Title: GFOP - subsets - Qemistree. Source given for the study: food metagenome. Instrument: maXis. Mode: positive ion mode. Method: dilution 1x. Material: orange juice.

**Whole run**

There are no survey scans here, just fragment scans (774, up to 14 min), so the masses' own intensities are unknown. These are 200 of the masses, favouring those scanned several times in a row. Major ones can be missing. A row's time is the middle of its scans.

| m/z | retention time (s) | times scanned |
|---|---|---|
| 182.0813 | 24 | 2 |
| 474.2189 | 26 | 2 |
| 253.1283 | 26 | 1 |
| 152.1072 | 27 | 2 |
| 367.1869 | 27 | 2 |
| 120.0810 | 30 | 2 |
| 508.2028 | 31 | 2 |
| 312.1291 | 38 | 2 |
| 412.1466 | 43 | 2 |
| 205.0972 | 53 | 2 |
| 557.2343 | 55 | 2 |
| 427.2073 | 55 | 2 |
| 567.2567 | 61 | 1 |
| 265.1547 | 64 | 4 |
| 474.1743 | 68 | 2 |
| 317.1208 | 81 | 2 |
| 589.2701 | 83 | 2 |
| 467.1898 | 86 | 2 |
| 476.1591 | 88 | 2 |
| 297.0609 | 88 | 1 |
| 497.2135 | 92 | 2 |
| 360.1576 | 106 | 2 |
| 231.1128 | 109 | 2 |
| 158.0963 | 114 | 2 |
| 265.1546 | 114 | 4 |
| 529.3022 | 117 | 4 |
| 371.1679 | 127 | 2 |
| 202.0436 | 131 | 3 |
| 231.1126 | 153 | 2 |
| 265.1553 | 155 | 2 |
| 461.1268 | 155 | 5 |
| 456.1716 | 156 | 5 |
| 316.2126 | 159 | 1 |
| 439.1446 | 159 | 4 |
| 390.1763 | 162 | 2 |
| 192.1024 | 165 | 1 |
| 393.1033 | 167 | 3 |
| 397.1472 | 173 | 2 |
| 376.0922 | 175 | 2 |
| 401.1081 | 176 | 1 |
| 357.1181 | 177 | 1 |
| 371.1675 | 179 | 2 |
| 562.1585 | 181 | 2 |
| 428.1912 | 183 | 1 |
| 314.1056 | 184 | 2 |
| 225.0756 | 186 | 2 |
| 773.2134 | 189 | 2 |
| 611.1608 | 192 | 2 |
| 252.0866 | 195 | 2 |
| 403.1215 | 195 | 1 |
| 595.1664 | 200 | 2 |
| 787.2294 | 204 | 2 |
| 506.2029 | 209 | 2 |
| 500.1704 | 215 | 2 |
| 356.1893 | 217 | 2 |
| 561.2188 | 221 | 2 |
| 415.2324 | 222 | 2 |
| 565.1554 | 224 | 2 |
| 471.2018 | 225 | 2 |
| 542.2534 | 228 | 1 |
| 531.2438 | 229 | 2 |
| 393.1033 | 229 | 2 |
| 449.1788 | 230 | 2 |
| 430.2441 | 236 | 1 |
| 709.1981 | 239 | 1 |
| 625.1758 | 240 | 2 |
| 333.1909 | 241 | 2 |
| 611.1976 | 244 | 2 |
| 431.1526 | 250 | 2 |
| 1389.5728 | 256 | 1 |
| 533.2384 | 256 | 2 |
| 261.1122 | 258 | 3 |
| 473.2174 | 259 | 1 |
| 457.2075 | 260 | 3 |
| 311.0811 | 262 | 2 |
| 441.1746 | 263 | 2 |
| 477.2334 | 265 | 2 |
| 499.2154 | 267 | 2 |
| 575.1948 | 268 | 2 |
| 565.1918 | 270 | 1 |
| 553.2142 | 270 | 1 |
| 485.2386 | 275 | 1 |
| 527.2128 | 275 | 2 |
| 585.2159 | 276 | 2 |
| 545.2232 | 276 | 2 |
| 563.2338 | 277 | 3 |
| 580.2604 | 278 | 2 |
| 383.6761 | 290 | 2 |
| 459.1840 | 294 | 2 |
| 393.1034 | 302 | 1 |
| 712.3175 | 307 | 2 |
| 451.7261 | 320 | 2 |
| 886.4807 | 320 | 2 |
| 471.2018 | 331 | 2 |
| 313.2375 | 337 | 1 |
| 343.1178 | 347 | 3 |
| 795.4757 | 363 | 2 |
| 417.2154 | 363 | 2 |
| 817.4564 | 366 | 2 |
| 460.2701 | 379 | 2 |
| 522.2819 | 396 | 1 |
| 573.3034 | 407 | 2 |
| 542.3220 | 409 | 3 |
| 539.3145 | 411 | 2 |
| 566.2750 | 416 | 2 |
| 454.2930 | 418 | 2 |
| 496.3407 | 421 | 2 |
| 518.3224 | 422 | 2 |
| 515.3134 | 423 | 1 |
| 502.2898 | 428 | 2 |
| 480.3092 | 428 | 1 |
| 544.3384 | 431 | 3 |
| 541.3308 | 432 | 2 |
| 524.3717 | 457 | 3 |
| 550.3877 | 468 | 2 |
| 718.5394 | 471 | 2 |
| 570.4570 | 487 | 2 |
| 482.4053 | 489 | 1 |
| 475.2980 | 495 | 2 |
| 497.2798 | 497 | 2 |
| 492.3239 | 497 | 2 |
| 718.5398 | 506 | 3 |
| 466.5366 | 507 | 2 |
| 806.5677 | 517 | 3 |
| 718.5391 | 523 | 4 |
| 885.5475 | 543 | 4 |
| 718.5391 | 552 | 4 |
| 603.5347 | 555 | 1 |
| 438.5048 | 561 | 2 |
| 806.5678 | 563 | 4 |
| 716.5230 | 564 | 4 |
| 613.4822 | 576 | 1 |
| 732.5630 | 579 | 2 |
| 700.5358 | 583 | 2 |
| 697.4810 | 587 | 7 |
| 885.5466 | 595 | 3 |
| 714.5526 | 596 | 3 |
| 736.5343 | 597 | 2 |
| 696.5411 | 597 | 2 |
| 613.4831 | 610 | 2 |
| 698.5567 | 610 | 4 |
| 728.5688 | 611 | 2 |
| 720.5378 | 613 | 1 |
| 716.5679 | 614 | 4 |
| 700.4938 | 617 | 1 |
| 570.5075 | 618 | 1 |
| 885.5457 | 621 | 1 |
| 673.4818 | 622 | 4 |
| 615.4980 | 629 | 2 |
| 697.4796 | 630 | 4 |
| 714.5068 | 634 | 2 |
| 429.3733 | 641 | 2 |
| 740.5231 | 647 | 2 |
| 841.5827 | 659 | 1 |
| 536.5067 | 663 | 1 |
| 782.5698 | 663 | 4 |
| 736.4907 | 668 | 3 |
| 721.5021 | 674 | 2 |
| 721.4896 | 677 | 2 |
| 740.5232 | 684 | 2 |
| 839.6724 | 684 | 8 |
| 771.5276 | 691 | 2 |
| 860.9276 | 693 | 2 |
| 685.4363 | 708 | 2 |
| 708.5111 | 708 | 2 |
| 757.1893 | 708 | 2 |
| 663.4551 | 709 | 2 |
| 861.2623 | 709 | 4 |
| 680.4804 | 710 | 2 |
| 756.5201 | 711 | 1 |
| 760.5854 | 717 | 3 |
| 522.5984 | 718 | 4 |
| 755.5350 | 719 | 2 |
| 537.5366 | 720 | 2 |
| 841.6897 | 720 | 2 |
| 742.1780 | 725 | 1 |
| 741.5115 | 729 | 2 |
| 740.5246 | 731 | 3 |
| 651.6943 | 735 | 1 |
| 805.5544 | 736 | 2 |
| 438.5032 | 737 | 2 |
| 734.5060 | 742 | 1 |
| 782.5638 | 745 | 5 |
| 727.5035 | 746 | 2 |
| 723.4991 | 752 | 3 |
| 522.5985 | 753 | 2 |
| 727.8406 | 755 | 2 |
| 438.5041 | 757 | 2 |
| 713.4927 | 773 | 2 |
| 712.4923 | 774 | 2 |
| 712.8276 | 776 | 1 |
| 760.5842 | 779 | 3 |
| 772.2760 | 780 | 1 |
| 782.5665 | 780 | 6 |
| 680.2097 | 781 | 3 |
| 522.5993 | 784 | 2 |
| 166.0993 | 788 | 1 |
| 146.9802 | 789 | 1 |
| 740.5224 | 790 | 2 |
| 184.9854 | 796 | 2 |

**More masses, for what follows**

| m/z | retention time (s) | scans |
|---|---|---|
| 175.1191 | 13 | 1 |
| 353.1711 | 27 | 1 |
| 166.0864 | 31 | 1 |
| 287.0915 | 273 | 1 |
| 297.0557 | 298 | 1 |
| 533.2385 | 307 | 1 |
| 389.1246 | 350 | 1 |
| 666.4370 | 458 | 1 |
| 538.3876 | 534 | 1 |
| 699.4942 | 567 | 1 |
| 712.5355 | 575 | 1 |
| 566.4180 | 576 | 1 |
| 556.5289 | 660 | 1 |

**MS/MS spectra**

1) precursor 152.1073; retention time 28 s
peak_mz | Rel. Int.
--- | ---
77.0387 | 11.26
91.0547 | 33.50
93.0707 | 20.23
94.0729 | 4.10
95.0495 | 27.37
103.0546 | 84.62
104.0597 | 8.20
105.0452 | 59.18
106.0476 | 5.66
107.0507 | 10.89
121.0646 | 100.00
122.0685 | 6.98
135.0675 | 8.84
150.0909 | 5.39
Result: C9H13NO, seen as [M+H]+. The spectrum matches N-Methyltyramine, CNCCc1ccc(O)cc1 (MSI level 2).
Annotated peaks:
- 121.0646 C8H9O+ (CH5N lost)
- 103.0546 C8H7+
- 95.0495 C6H7O+ from *c1ccc(O)cc1
- 93.0707 C7H9+ (C2H5NO lost)
- 91.0547 C7H7+ benzyl/tropylium
- 77.0387 C6H5+ phenyl

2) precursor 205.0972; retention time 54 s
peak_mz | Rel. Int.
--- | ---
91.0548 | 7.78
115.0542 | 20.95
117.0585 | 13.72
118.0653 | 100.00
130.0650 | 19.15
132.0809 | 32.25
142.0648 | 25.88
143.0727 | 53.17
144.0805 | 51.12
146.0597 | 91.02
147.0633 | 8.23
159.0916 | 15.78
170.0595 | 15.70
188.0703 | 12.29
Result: Putatively Tryptophan (C11H12N2O2, [M+H]+): NC(Cc1c[nH]c2ccccc12)C(=O)O.
Annotated peaks:
- 188.0703 C11H10NO2+ (NH3 lost)
- 170.0595 C11H8NO+ (H2O + NH3 lost)
- 159.0916 C10H11N2+ tryptophan immonium
- 146.0597 C9H8NO+ (C2H5NO lost)
- 144.0805 C10H10N+ (CH3NO2 lost)
- 143.0727 C10H9N+•
- 142.0648 C10H8N+ (CH5NO2 lost)
- 132.0809 C9H10N+ from *Cc1c[nH]c2ccccc12
- 130.0650 C9H8N+ indolylmethyl (quinolinium)
- 118.0653 C8H8N+ from *c1c[nH]c2ccccc12
- 115.0542 C9H7+ (C2H6N2O2 lost)
- 91.0548 C7H7+

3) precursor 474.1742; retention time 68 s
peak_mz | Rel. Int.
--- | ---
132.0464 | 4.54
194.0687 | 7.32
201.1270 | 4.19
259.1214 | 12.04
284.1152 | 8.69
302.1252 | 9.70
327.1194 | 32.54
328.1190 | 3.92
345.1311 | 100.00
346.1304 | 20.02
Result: [M+H]+ of C20H23N7O7, probably Folinic acid, Nc1nc(=O)c2c([nH]1)NCC(CNc1ccc(C(=O)NC(CCC(=O)O)C(=O)O)cc1)N2C=O. Estimated probability 0.75.
Annotated peaks:
- 346.1304 C19H16N5O2+
- 345.1311 C15H17N6O4+
- 302.1252 C14H16N5O3+
- 284.1152 C14H14N5O2+
- 259.1214 C15H17NO3+•
- 201.1270 C14H17O+
Candidates for C20H23N7O7 [M+H]+, with the chance of each:
- Folinic acid, Nc1nc(=O)c2c([nH]1)NCC(CNc1ccc(C(=O)NC(CCC(=O)O)C(=O)O)cc1)N2C=O: 0.75
- CN1C(=O)c2nc(N)nc(=O)n2CC1CNc1ccc(C(=O)NC(CCC(=O)O)C(=O)O)cc1: 0.05
- 10-Formyltetrahydrofolate, Nc1nc2c(c(=O)[nH]1)NC(CN(C=O)c1ccc(C(=O)NC(CCC(=O)O)C(=O)O)cc1)CN2: 0.03
- not listed: 0.17

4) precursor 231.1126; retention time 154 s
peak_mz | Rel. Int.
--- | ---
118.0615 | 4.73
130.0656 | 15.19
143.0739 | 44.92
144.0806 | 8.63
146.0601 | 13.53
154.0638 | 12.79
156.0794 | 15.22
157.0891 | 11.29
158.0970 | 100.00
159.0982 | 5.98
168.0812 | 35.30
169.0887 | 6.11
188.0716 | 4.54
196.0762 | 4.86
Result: Tetrahydroharman-3-carboxylic acid, C13H14N2O2, [M+H]+, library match (level 2). SMILES CC1NC(C(=O)O)Cc2c1[nH]c1ccccc21 No standard was run, so an isomer is possible.
Annotated peaks:
- 196.0762 C13H10NO+ (H2O + NH3 lost)
- 188.0716 C11H10NO2+ (C2H5N lost)
- 168.0812 C12H10N+ (CH5NO2 lost)
- 158.0970 C11H12N+ (C2H3NO2 lost)
- 157.0891 C11H11N+•
- 146.0601 C9H8NO+ (C4H7NO lost)
- 144.0806 C10H10N+ (C3H5NO2 lost)
- 143.0739 C10H9N+•
- 130.0656 C9H8N+ indolylmethyl (quinolinium)

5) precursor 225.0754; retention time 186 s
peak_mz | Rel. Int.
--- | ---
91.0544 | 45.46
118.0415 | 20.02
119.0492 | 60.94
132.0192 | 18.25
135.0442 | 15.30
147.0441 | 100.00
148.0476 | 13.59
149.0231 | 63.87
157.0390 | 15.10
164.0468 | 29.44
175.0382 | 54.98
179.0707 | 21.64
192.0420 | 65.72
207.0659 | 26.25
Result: [M+H]+ of C11H12O5. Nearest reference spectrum Sinapic acid, COc1cc(C=CC(=O)O)cc(OC)c1O; the fit is partial, so an isomer is as likely.
Annotated peaks:
- 207.0659 C11H11O4+ (H2O lost)
- 192.0420 C10H8O4+•
- 179.0707 C10H11O3+ (CH2O2 lost)
- 175.0382 C10H7O3+
- 164.0468 C9H8O3+•
- 149.0231 C8H5O3+ (C3H8O2 lost)
- 147.0441 C9H7O2+ (C2H6O3 lost)
- 135.0442 C8H7O2+ (C3H6O3 lost)
- 119.0492 C8H7O+
- 118.0415 C8H6O+•
- 91.0544 C7H7+

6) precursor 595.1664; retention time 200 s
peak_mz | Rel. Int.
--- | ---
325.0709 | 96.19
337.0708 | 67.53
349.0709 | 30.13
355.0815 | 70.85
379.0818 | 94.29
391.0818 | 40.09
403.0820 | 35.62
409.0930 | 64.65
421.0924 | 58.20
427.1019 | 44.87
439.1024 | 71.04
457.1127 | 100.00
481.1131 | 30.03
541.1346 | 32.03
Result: [M+H]+, C27H30O15, c1c(-c2ccc(O)cc2)oc2c(C3OC(CO)C(O)C(O)C3O)c(O)c(C3OC(CO)C(O)C(O)C3O)c(O)c2c1=O, Vicenin 2 [level 2] Could also be 5,7-dihydroxy-3-(4-hydroxyphenyl)-6,8-bis[3,4,5-trihydroxy-6-(hydroxymethyl)oxan-2-yl]chromen-4-one (O=c1c(-c2ccc(O)cc2)coc2c(C3OC(CO)C(O)C(O)C3O)c(O)c(C3OC(CO)C(O)C(O)C3O)c(O)c12).
Annotated peaks:
- 541.1346 C27H25O12+ (3 H2O lost)
- 481.1131 C25H21O10+
- 457.1127 C23H21O10+
- 427.1019 C22H19O9+
- 355.0815 C19H15O7+
- 337.0708 C19H13O6+
- 325.0709 C18H13O6+

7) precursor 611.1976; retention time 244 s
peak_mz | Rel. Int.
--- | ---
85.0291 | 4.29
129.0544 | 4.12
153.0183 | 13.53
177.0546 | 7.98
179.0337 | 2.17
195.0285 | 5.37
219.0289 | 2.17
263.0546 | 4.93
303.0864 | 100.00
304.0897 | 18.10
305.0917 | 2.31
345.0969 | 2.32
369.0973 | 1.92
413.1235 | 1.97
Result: Tentatively Hesperidin, COc1ccc(C2CC(=O)c3c(O)cc(OC4OC(COC5OC(C)C(O)C(O)C5O)C(O)C(O)C4O)cc3O2)cc1O or a related isomer (C28H34O15, [M+H]+). Estimated probability 0.52.
Annotated peaks:
- 303.0864 C16H15O6+
- 263.0546 C13H11O6+
- 195.0285 C9H7O5+
- 177.0546 C10H9O3+
- 153.0183 C7H5O4+
- 129.0544 C6H9O3+
- 85.0291 C4H5O2+

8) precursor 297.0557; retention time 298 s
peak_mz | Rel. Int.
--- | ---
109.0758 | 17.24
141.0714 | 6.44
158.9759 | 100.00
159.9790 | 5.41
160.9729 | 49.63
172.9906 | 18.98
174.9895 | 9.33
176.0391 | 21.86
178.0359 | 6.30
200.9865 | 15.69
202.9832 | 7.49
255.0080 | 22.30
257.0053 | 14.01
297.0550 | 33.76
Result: Level 2: imazalil | C14H14Cl2N2O | [M+H]+ | C=CCOC(Cn1ccnc1)c1ccc(Cl)cc1Cl.
Annotated peaks:
- 297.0550 precursor
- 255.0080 C11H9Cl2N2O+ (C3H6 lost)
- 200.9865 C9H7Cl2O+ (C5H8N2 lost)
- 176.0391 C11H9Cl+•
- 158.9759 C7H5Cl2+
- 109.0758 C6H9N2+

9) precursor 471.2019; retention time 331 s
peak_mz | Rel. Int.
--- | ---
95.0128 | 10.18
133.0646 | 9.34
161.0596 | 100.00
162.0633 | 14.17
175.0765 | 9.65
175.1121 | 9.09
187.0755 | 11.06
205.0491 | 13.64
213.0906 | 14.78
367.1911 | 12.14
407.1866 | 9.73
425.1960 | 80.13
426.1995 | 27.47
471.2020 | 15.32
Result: Tentative: Limonin (C26H30O8, [M+H]+), CC1(C)OC2CC(=O)OCC23C1CC(=O)C1(C)C3CCC2(C)C(c3ccoc3)OC(=O)C3OC321, or a close isomer.
Annotated peaks:
- 471.2020 precursor
- 425.1960 C25H29O6+ (CH2O2 lost)
- 407.1866 C25H27O5+ (CH2O2 + H2O lost)
- 367.1911 C23H27O4+
- 213.0906 C14H13O2+
- 205.0491 C11H9O4+
- 187.0755 C12H11O2+
- 161.0596 C10H9O2+
- 133.0646 C9H9O+
- 95.0128 C5H3O2+

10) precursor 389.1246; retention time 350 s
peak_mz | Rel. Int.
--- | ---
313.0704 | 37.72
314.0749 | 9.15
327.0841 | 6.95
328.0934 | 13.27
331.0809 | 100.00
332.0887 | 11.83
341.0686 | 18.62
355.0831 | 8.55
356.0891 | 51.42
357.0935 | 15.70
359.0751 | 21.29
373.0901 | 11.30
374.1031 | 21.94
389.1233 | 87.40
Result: Artemetin, COc1ccc(-c2oc3cc(OC)c(OC)c(O)c3c(=O)c2OC)cc1OC or a close isomer (C20H20O8, [M+H]+). Estimated probability 1.00.
Annotated peaks:
- 389.1233 precursor
- 359.0751 C18H15O8+ (C2H6 lost)
- 356.0891 C19H16O7+•
- 332.0887 C17H16O7+•
- 331.0809 C17H15O7+ (C3H6O lost)
- 328.0934 C18H16O6+•
- 313.0704 C17H13O6+ (C3H8O2 lost)
Candidates for C20H20O8 [M+H]+, with the chance of each:
- Artemetin, COc1ccc(-c2oc3cc(OC)c(OC)c(O)c3c(=O)c2OC)cc1OC: 0.22
- not listed: 0.78

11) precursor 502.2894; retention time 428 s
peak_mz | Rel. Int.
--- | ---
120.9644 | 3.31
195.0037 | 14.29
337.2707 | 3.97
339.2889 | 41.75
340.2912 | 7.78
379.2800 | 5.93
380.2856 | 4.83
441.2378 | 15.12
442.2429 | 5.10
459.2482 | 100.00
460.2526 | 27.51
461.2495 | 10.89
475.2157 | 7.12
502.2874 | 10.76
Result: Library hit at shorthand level: LPE 18:1 | C23H46NO7P | [M+Na]+. Double-bond position and branching are not determined.
Annotated peaks:
- 502.2874 precursor
- 459.2482 C21H41NaO7P+ (C2H5N lost)
- 441.2378 C21H39NaO6P+ (C2H7NO lost)
- 339.2889 C21H39O3+
- 195.0037 C3H9NaO6P+

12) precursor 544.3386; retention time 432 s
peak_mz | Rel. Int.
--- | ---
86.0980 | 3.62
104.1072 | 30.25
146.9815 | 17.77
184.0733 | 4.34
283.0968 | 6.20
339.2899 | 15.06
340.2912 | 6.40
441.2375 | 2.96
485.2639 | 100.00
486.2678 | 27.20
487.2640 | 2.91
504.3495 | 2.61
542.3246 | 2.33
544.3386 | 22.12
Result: Level 3: C26H52NO7P | [M+Na]+ | LPC 18:1 or isomer. Double-bond position and branching are not determined.
Annotated peaks:
- 544.3386 precursor
- 485.2639 C23H43NaO7P+ (C3H9N lost)
- 441.2375 C21H39NaO6P+
- 339.2899 C21H39O3+
- 146.9815 C2H5NaO4P+
- 104.1072 C5H14NO+

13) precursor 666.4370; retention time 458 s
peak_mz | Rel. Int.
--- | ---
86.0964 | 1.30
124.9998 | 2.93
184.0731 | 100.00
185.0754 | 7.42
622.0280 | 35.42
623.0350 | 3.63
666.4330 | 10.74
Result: A weak lead: PC 25:1;O2, C33H64NO10P, [M+H]+. Estimated probability 0.82.
Annotated peaks:
- 666.4330 precursor
- 184.0731 C5H15NO4P+

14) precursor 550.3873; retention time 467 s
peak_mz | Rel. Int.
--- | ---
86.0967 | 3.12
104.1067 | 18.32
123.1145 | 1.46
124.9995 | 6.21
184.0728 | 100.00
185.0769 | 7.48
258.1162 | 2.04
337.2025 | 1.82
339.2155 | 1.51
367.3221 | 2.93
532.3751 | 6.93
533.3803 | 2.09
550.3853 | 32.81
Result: Level 3: LPC 20:1 | C28H56NO7P | [M+H]+.
Annotated peaks:
- 550.3853 precursor
- 532.3751 C28H55NO6P+ (H2O lost)
- 184.0728 C5H15NO4P+
- 124.9995 C2H6O4P+
- 104.1067 C5H14NO+

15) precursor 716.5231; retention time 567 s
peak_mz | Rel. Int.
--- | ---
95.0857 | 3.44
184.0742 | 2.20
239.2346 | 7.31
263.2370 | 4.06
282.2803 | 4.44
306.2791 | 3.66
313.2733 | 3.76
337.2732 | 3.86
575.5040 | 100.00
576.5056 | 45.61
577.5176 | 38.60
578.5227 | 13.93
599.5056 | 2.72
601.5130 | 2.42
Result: Level 3: PE 34:2 | C39H74NO8P | [M+H]+. Sum composition; the individual chains are not resolved.
Annotated peaks:
- 577.5176 C37H69O4+
- 575.5040 C37H67O4+
- 282.2803 C18H36NO+
- 263.2370 C18H31O+

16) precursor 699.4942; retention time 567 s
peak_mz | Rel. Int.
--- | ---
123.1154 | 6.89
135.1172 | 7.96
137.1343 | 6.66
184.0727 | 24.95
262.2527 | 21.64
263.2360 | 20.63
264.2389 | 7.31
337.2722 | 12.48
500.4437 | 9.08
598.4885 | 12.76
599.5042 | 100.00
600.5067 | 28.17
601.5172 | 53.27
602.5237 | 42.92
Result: Lipid PA 36:3 (C39H71O8P, [M+H]+); chains and positions are not fixed. Estimated probability 0.92.
Annotated peaks:
- 601.5172 C39H69O4+ (H3PO4 lost)
- 599.5042 C39H67O4+
- 263.2360 C18H31O+
- 135.1172 C10H15+

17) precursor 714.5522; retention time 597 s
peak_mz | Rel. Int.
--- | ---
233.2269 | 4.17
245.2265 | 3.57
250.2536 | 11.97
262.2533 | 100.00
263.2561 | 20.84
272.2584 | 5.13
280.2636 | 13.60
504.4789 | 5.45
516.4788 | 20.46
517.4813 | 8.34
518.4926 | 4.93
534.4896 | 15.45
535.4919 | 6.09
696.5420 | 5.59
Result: A weak lead: HexCer 34:2;O3, C40H75NO9, [M+H]+. Estimated probability 0.53.
Annotated peaks:
- 696.5420 C40H74NO8+ (H2O lost)
- 534.4896 C34H64NO3+
- 518.4926 C34H64NO2+
- 516.4788 C34H62NO2+
- 504.4789 C33H62NO2+
- 280.2636 C18H34NO+
- 272.2584 C16H34NO2+
- 262.2533 C18H32N+
- 250.2536 C17H32N+
- 233.2269 C17H29+

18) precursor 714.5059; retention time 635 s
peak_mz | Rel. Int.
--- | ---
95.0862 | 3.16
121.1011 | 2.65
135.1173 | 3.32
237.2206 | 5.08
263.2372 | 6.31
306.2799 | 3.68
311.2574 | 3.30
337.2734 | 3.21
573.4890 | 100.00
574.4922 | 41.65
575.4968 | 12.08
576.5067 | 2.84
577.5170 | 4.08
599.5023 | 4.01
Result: [M+H]+ of PE 34:3, C39H72NO8P (rule-based lipid annotation). Sum composition; the individual chains are not resolved.
Annotated peaks:
- 577.5170 C37H69O4+
- 573.4890 C37H65O4+
- 263.2372 C18H31O+
- 237.2206 C16H29O+

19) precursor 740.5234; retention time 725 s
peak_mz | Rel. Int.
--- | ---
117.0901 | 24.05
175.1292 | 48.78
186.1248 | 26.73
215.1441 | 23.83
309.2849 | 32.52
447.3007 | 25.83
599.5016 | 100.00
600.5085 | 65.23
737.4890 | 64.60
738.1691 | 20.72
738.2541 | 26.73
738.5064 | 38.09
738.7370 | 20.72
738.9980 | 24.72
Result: Fragments are those of a phosphatidylethanolamine. Mass fits PE 36:4, C41H74NO8P, as [M+H]+.
Annotated peaks:
- 599.5016 C39H67O4+
- 447.3007 C27H44O3P+
- 215.1441 C15H19O+
- 117.0901 C6H13O2+

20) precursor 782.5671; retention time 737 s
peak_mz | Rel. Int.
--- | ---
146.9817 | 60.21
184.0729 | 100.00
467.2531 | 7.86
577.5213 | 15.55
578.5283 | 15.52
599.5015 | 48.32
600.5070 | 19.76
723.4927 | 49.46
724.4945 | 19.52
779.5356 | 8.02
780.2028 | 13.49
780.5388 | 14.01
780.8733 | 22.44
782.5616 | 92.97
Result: Level 3: C42H82NO8P | [M+Na]+ | PC 34:1 or isomer. Sum composition; the individual chains are not resolved.
Annotated peaks:
- 782.5616 precursor
- 723.4927 C39H73NaO8P+ (C3H9N lost)
- 146.9817 C2H5NaO4P+

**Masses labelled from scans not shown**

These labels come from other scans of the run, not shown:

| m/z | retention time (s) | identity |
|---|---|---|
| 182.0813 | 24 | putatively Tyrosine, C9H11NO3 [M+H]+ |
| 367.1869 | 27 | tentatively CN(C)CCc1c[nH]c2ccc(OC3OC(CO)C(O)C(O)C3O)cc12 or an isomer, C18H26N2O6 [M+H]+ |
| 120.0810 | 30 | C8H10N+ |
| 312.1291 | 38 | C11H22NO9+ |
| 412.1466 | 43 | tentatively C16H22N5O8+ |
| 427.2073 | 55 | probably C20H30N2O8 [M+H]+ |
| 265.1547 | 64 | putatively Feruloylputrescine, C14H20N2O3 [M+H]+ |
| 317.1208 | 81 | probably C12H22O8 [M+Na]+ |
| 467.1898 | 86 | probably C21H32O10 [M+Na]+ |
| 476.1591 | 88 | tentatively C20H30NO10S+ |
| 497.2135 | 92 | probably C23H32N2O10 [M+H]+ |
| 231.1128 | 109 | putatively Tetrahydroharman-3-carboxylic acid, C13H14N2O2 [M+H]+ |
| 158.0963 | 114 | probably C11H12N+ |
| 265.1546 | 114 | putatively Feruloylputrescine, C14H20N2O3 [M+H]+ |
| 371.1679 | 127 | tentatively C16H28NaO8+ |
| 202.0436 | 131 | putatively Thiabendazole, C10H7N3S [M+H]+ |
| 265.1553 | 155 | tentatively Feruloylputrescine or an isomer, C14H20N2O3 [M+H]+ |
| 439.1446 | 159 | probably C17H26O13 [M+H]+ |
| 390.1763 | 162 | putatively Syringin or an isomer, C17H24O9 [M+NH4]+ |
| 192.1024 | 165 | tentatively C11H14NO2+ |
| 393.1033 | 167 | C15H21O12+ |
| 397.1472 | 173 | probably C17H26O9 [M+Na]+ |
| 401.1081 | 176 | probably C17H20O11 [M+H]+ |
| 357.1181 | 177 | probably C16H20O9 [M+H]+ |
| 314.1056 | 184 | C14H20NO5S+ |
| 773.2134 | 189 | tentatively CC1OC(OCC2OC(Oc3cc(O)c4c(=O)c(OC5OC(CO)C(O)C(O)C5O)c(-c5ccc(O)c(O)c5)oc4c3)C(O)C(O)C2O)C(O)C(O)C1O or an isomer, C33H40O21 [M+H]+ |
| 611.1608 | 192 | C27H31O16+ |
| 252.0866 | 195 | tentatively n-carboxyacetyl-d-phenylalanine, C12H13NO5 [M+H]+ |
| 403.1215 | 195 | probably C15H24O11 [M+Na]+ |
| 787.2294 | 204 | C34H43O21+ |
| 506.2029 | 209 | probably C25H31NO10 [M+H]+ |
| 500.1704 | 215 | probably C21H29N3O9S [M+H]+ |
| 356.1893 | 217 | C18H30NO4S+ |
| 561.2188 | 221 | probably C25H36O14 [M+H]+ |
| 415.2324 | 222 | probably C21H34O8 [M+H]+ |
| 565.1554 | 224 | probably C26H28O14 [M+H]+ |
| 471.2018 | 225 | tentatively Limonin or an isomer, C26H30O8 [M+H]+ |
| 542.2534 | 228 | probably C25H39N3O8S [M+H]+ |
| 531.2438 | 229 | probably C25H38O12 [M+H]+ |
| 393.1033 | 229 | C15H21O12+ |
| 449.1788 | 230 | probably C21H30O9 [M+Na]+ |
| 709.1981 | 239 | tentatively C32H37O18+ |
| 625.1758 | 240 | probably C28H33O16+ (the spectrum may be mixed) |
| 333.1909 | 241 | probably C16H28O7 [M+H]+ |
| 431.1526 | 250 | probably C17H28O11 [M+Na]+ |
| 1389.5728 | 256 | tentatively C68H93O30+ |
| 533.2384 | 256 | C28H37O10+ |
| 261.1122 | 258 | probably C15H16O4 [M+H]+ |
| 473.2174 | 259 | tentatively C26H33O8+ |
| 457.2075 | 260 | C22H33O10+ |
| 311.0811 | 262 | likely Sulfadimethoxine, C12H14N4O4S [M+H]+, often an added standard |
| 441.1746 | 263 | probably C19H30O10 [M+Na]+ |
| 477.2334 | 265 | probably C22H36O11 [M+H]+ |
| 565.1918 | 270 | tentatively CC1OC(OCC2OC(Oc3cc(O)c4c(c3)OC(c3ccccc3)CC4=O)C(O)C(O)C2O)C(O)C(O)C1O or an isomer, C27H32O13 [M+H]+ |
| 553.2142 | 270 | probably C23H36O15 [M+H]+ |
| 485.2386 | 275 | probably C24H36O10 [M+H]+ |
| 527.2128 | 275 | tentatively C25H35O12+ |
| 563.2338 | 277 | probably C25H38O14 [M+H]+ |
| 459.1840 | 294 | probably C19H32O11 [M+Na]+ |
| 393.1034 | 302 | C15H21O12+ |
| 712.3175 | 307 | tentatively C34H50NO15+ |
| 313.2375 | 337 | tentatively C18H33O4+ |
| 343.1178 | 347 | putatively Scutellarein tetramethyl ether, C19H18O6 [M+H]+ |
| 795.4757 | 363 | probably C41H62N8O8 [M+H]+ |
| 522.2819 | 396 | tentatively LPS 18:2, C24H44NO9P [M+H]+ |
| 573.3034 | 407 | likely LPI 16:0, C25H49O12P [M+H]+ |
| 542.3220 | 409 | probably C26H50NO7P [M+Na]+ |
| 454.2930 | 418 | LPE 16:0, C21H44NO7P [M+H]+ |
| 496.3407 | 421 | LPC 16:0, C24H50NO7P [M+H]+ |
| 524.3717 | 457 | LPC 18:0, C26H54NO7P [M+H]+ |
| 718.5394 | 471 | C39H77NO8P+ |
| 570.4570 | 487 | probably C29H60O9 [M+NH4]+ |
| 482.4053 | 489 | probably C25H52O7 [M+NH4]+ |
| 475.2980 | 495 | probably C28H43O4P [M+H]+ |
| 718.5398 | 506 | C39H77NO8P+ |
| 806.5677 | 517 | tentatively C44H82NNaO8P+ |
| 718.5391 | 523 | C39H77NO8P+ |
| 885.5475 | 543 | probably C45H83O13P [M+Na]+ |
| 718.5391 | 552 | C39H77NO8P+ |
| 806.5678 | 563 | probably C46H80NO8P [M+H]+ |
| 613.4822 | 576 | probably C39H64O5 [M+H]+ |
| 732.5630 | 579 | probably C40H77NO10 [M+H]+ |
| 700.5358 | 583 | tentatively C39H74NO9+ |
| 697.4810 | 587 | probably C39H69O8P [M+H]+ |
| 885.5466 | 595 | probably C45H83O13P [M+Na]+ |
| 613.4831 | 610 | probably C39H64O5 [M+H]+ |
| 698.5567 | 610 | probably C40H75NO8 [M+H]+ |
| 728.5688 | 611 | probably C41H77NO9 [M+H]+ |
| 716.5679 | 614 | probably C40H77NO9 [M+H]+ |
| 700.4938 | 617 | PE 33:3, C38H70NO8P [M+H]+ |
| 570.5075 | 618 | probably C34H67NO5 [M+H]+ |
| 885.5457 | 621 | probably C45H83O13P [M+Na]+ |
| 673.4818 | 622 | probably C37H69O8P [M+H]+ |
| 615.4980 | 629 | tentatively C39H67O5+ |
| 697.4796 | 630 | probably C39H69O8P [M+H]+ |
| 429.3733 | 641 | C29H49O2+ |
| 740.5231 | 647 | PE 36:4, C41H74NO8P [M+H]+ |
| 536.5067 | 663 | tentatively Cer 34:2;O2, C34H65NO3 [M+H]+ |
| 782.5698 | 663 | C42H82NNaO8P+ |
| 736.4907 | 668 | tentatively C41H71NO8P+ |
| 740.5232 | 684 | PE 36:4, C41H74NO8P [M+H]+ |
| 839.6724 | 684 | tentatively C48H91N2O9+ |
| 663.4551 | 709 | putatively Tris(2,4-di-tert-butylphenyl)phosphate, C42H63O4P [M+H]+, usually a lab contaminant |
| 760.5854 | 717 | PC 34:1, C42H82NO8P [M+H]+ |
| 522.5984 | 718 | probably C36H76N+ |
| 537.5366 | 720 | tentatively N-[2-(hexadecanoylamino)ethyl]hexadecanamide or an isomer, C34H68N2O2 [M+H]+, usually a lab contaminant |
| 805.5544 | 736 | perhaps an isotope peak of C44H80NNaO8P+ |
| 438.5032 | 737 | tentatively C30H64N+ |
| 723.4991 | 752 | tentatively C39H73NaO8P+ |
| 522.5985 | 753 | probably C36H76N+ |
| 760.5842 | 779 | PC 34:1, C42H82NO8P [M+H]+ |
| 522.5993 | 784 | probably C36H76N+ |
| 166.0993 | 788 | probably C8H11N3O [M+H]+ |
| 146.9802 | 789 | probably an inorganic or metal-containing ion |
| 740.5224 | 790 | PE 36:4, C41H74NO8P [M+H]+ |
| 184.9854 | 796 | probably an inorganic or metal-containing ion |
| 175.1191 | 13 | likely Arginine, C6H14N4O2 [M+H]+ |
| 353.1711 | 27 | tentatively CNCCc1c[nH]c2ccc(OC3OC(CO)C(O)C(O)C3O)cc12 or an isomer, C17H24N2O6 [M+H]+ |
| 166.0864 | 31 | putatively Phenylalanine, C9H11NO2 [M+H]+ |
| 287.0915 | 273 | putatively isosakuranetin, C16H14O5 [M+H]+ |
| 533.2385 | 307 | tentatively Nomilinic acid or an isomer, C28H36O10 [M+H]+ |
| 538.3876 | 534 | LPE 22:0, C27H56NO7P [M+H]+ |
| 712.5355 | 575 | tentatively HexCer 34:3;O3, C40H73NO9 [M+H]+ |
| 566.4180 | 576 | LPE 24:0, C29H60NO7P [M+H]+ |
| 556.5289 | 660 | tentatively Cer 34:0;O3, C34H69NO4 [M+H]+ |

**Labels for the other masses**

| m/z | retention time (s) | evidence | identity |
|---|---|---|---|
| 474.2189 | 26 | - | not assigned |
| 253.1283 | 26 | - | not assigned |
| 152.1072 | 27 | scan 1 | putatively N-Methyltyramine, C9H13NO [M+H]+ |
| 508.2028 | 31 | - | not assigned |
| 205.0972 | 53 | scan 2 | putatively Tryptophan, C11H12N2O2 [M+H]+ |
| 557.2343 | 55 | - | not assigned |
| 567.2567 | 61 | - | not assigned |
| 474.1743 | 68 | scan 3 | likely Folinic acid, C20H23N7O7 [M+H]+ |
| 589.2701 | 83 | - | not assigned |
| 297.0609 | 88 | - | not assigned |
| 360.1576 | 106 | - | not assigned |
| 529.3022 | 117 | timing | probably [2M+H]+ of the molecule that gives 265.1546 (putatively Feruloylputrescine) |
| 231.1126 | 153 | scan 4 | putatively Tetrahydroharman-3-carboxylic acid, C13H14N2O2 [M+H]+ |
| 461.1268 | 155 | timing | probably [M+Na]+ of the molecule that gives 439.1446 (C17H26O13) |
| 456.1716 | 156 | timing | probably [M+NH4]+ of the molecule that gives 439.1446 (C17H26O13) |
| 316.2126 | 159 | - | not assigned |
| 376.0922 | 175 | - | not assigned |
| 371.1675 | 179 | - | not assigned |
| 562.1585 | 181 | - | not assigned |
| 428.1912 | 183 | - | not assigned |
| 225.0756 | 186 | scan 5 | tentatively Sinapic acid or an isomer, C11H12O5 [M+H]+ |
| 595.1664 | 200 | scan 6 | putatively Vicenin 2 or an isomer, C27H30O15 [M+H]+ |
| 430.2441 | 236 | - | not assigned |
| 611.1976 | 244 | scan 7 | tentatively Hesperidin or an isomer, C28H34O15 [M+H]+ |
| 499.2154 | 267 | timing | probably [M+Na]+ of the molecule that gives 477.2334 (C22H36O11) |
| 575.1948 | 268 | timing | probably [M+Na]+ of the molecule that gives 553.2142 (C23H36O15) |
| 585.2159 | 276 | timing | probably [M+Na]+ of the molecule that gives 563.2338 (C25H38O14) |
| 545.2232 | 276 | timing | probably [M+H-H2O]+ of the molecule that gives 563.2338 (C25H38O14) |
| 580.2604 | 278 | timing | probably [M+NH4]+ of the molecule that gives 563.2338 (C25H38O14) |
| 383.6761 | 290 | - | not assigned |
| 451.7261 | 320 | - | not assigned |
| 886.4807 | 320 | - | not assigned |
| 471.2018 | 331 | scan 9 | tentatively Limonin or an isomer, C26H30O8 [M+H]+ |
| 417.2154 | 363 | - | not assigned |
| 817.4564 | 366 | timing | probably [M+Na]+ of the molecule that gives 795.4757 (C41H62N8O8) |
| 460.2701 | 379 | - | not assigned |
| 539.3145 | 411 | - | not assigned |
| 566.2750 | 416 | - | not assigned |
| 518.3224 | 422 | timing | probably [M+Na]+ of the molecule that gives 496.3407 (LPC 16:0) |
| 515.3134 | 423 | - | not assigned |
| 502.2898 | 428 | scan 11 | putatively LPE 18:1, C23H46NO7P [M+Na]+ |
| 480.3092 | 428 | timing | probably [M+H]+ of the molecule that gives 502.2898 (putatively LPE 18:1) |
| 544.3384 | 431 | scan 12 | tentatively LPC 18:1 or an isomer, C26H52NO7P [M+Na]+ |
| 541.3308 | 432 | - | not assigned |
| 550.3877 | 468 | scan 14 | LPC 20:1, C28H56NO7P [M+H]+ |
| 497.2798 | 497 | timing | probably [M+Na]+ of the molecule that gives 475.2980 (C28H43O4P) |
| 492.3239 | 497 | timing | probably [M+NH4]+ of the molecule that gives 475.2980 (C28H43O4P) |
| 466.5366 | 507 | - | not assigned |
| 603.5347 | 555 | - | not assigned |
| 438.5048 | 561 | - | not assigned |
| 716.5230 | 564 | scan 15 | PE 34:2, C39H74NO8P [M+H]+ |
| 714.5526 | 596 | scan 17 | tentatively HexCer 34:2;O3, C40H75NO9 [M+H]+ |
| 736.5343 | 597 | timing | probably [M+Na]+ of the molecule that gives 714.5526 (tentatively HexCer 34:2;O3) |
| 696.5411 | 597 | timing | probably [M+H-H2O]+ of the molecule that gives 714.5526 (tentatively HexCer 34:2;O3) |
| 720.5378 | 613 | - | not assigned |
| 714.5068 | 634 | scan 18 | PE 34:3, C39H72NO8P [M+H]+ |
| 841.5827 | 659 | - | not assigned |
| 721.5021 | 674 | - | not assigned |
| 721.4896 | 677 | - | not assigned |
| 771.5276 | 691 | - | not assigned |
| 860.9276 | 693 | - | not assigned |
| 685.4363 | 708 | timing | probably [M+Na]+ of the molecule that gives 663.4551 (putatively Tris(2,4-di-tert-butylphenyl)phosphate), usually a lab contaminant |
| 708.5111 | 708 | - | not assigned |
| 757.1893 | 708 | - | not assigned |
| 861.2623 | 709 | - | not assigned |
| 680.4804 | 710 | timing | probably [M+NH4]+ of the molecule that gives 663.4551 (putatively Tris(2,4-di-tert-butylphenyl)phosphate), usually a lab contaminant |
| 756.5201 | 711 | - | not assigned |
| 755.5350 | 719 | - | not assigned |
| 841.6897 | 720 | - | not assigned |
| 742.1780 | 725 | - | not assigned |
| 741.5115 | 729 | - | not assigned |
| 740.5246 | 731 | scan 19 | PE 36:4, C41H74NO8P [M+H]+ |
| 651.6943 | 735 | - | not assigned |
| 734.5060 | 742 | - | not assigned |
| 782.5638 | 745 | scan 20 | tentatively PC 34:1 or an isomer, C42H82NO8P [M+Na]+ |
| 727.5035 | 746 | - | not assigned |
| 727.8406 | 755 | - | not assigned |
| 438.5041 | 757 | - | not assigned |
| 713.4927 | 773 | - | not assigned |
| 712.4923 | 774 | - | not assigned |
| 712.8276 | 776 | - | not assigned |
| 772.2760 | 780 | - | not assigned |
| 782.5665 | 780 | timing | probably [M+Na]+ of the molecule that gives 760.5842 (PC 34:1) |
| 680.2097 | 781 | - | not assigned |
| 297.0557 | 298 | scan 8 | putatively imazalil, C14H14Cl2N2O [M+H]+ |
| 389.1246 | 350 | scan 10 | Artemetin or an isomer, C20H20O8 [M+H]+ |
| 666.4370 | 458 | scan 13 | tentatively PC 25:1;O2, C33H64NO10P [M+H]+ |
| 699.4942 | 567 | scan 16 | PA 36:3, C39H71O8P [M+H]+ |

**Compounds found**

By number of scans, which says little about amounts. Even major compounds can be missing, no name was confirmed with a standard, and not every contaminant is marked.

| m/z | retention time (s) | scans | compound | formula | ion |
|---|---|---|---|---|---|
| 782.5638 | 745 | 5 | tentatively PC 34:1 or an isomer | C42H82NO8P | [M+Na]+ |
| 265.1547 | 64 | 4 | putatively Feruloylputrescine | C14H20N2O3 | [M+H]+ |
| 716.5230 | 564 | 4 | PE 34:2 | C39H74NO8P | [M+H]+ |
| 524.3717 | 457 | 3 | LPC 18:0 | C26H54NO7P | [M+H]+ |
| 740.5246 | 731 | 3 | PE 36:4 | C41H74NO8P | [M+H]+ |
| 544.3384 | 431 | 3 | tentatively LPC 18:1 or an isomer | C26H52NO7P | [M+Na]+ |
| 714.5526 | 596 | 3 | tentatively HexCer 34:2;O3 | C40H75NO9 | [M+H]+ |
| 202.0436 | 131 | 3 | putatively Thiabendazole | C10H7N3S | [M+H]+ |
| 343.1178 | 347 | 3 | putatively Scutellarein tetramethyl ether | C19H18O6 | [M+H]+ |
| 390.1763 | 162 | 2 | putatively Syringin or an isomer | C17H24O9 | [M+NH4]+ |
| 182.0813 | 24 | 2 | putatively Tyrosine | C9H11NO3 | [M+H]+ |
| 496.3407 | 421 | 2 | LPC 16:0 | C24H50NO7P | [M+H]+ |
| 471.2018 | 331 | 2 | tentatively Limonin or an isomer | C26H30O8 | [M+H]+ |
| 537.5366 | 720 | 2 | tentatively N-[2-(hexadecanoylamino)ethyl]hexadecanamide or an isomer, usually a lab contaminant | C34H68N2O2 | [M+H]+ |
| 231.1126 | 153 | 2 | putatively Tetrahydroharman-3-carboxylic acid | C13H14N2O2 | [M+H]+ |
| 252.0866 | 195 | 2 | tentatively n-carboxyacetyl-d-phenylalanine | C12H13NO5 | [M+H]+ |
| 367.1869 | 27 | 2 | tentatively CN(C)CCc1c[nH]c2ccc(OC3OC(CO)C(O)C(O)C3O)cc12 or an isomer | C18H26N2O6 | [M+H]+ |
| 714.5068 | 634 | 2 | PE 34:3 | C39H72NO8P | [M+H]+ |
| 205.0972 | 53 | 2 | putatively Tryptophan | C11H12N2O2 | [M+H]+ |
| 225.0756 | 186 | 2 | tentatively Sinapic acid or an isomer | C11H12O5 | [M+H]+ |
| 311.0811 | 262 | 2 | likely Sulfadimethoxine, often an added standard | C12H14N4O4S | [M+H]+ |
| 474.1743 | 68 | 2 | likely Folinic acid | C20H23N7O7 | [M+H]+ |
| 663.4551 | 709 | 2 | putatively Tris(2,4-di-tert-butylphenyl)phosphate, usually a lab contaminant | C42H63O4P | [M+H]+ |
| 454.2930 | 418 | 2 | LPE 16:0 | C21H44NO7P | [M+H]+ |
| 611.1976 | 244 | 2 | tentatively Hesperidin or an isomer | C28H34O15 | [M+H]+ |
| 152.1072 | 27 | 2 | putatively N-Methyltyramine | C9H13NO | [M+H]+ |
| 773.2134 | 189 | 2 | tentatively CC1OC(OCC2OC(Oc3cc(O)c4c(=O)c(OC5OC(CO)C(O)C(O)C5O)c(-c5ccc(O)c(O)c5)oc4c3)C(O)C(O)C2O)C(O)C(O)C1O or an isomer | C33H40O21 | [M+H]+ |
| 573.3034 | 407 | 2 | likely LPI 16:0 | C25H49O12P | [M+H]+ |
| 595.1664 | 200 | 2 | putatively Vicenin 2 or an isomer | C27H30O15 | [M+H]+ |
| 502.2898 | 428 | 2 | putatively LPE 18:1 | C23H46NO7P | [M+Na]+ |
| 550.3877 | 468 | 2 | LPC 20:1 | C28H56NO7P | [M+H]+ |
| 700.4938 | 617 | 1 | PE 33:3 | C38H70NO8P | [M+H]+ |
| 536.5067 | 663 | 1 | tentatively Cer 34:2;O2 | C34H65NO3 | [M+H]+ |
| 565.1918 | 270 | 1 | tentatively CC1OC(OCC2OC(Oc3cc(O)c4c(c3)OC(c3ccccc3)CC4=O)C(O)C(O)C2O)C(O)C(O)C1O or an isomer | C27H32O13 | [M+H]+ |
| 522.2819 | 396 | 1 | tentatively LPS 18:2 | C24H44NO9P | [M+H]+ |
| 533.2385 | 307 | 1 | tentatively Nomilinic acid or an isomer | C28H36O10 | [M+H]+ |
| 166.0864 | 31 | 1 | putatively Phenylalanine | C9H11NO2 | [M+H]+ |
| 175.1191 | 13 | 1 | likely Arginine | C6H14N4O2 | [M+H]+ |
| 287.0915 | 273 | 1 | putatively isosakuranetin | C16H14O5 | [M+H]+ |
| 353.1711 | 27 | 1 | tentatively CNCCc1c[nH]c2ccc(OC3OC(CO)C(O)C(O)C3O)cc12 or an isomer | C17H24N2O6 | [M+H]+ |
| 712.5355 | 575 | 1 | tentatively HexCer 34:3;O3 | C40H73NO9 | [M+H]+ |
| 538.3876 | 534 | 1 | LPE 22:0 | C27H56NO7P | [M+H]+ |
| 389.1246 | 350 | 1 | Artemetin or an isomer | C20H20O8 | [M+H]+ |
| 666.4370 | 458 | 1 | tentatively PC 25:1;O2 | C33H64NO10P | [M+H]+ |
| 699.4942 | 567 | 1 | PA 36:3 | C39H71O8P | [M+H]+ |
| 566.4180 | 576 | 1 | LPE 24:0 | C29H60NO7P | [M+H]+ |
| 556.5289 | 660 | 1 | tentatively Cer 34:0;O3 | C34H69NO4 | [M+H]+ |
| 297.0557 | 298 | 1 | putatively imazalil | C14H14Cl2N2O | [M+H]+ |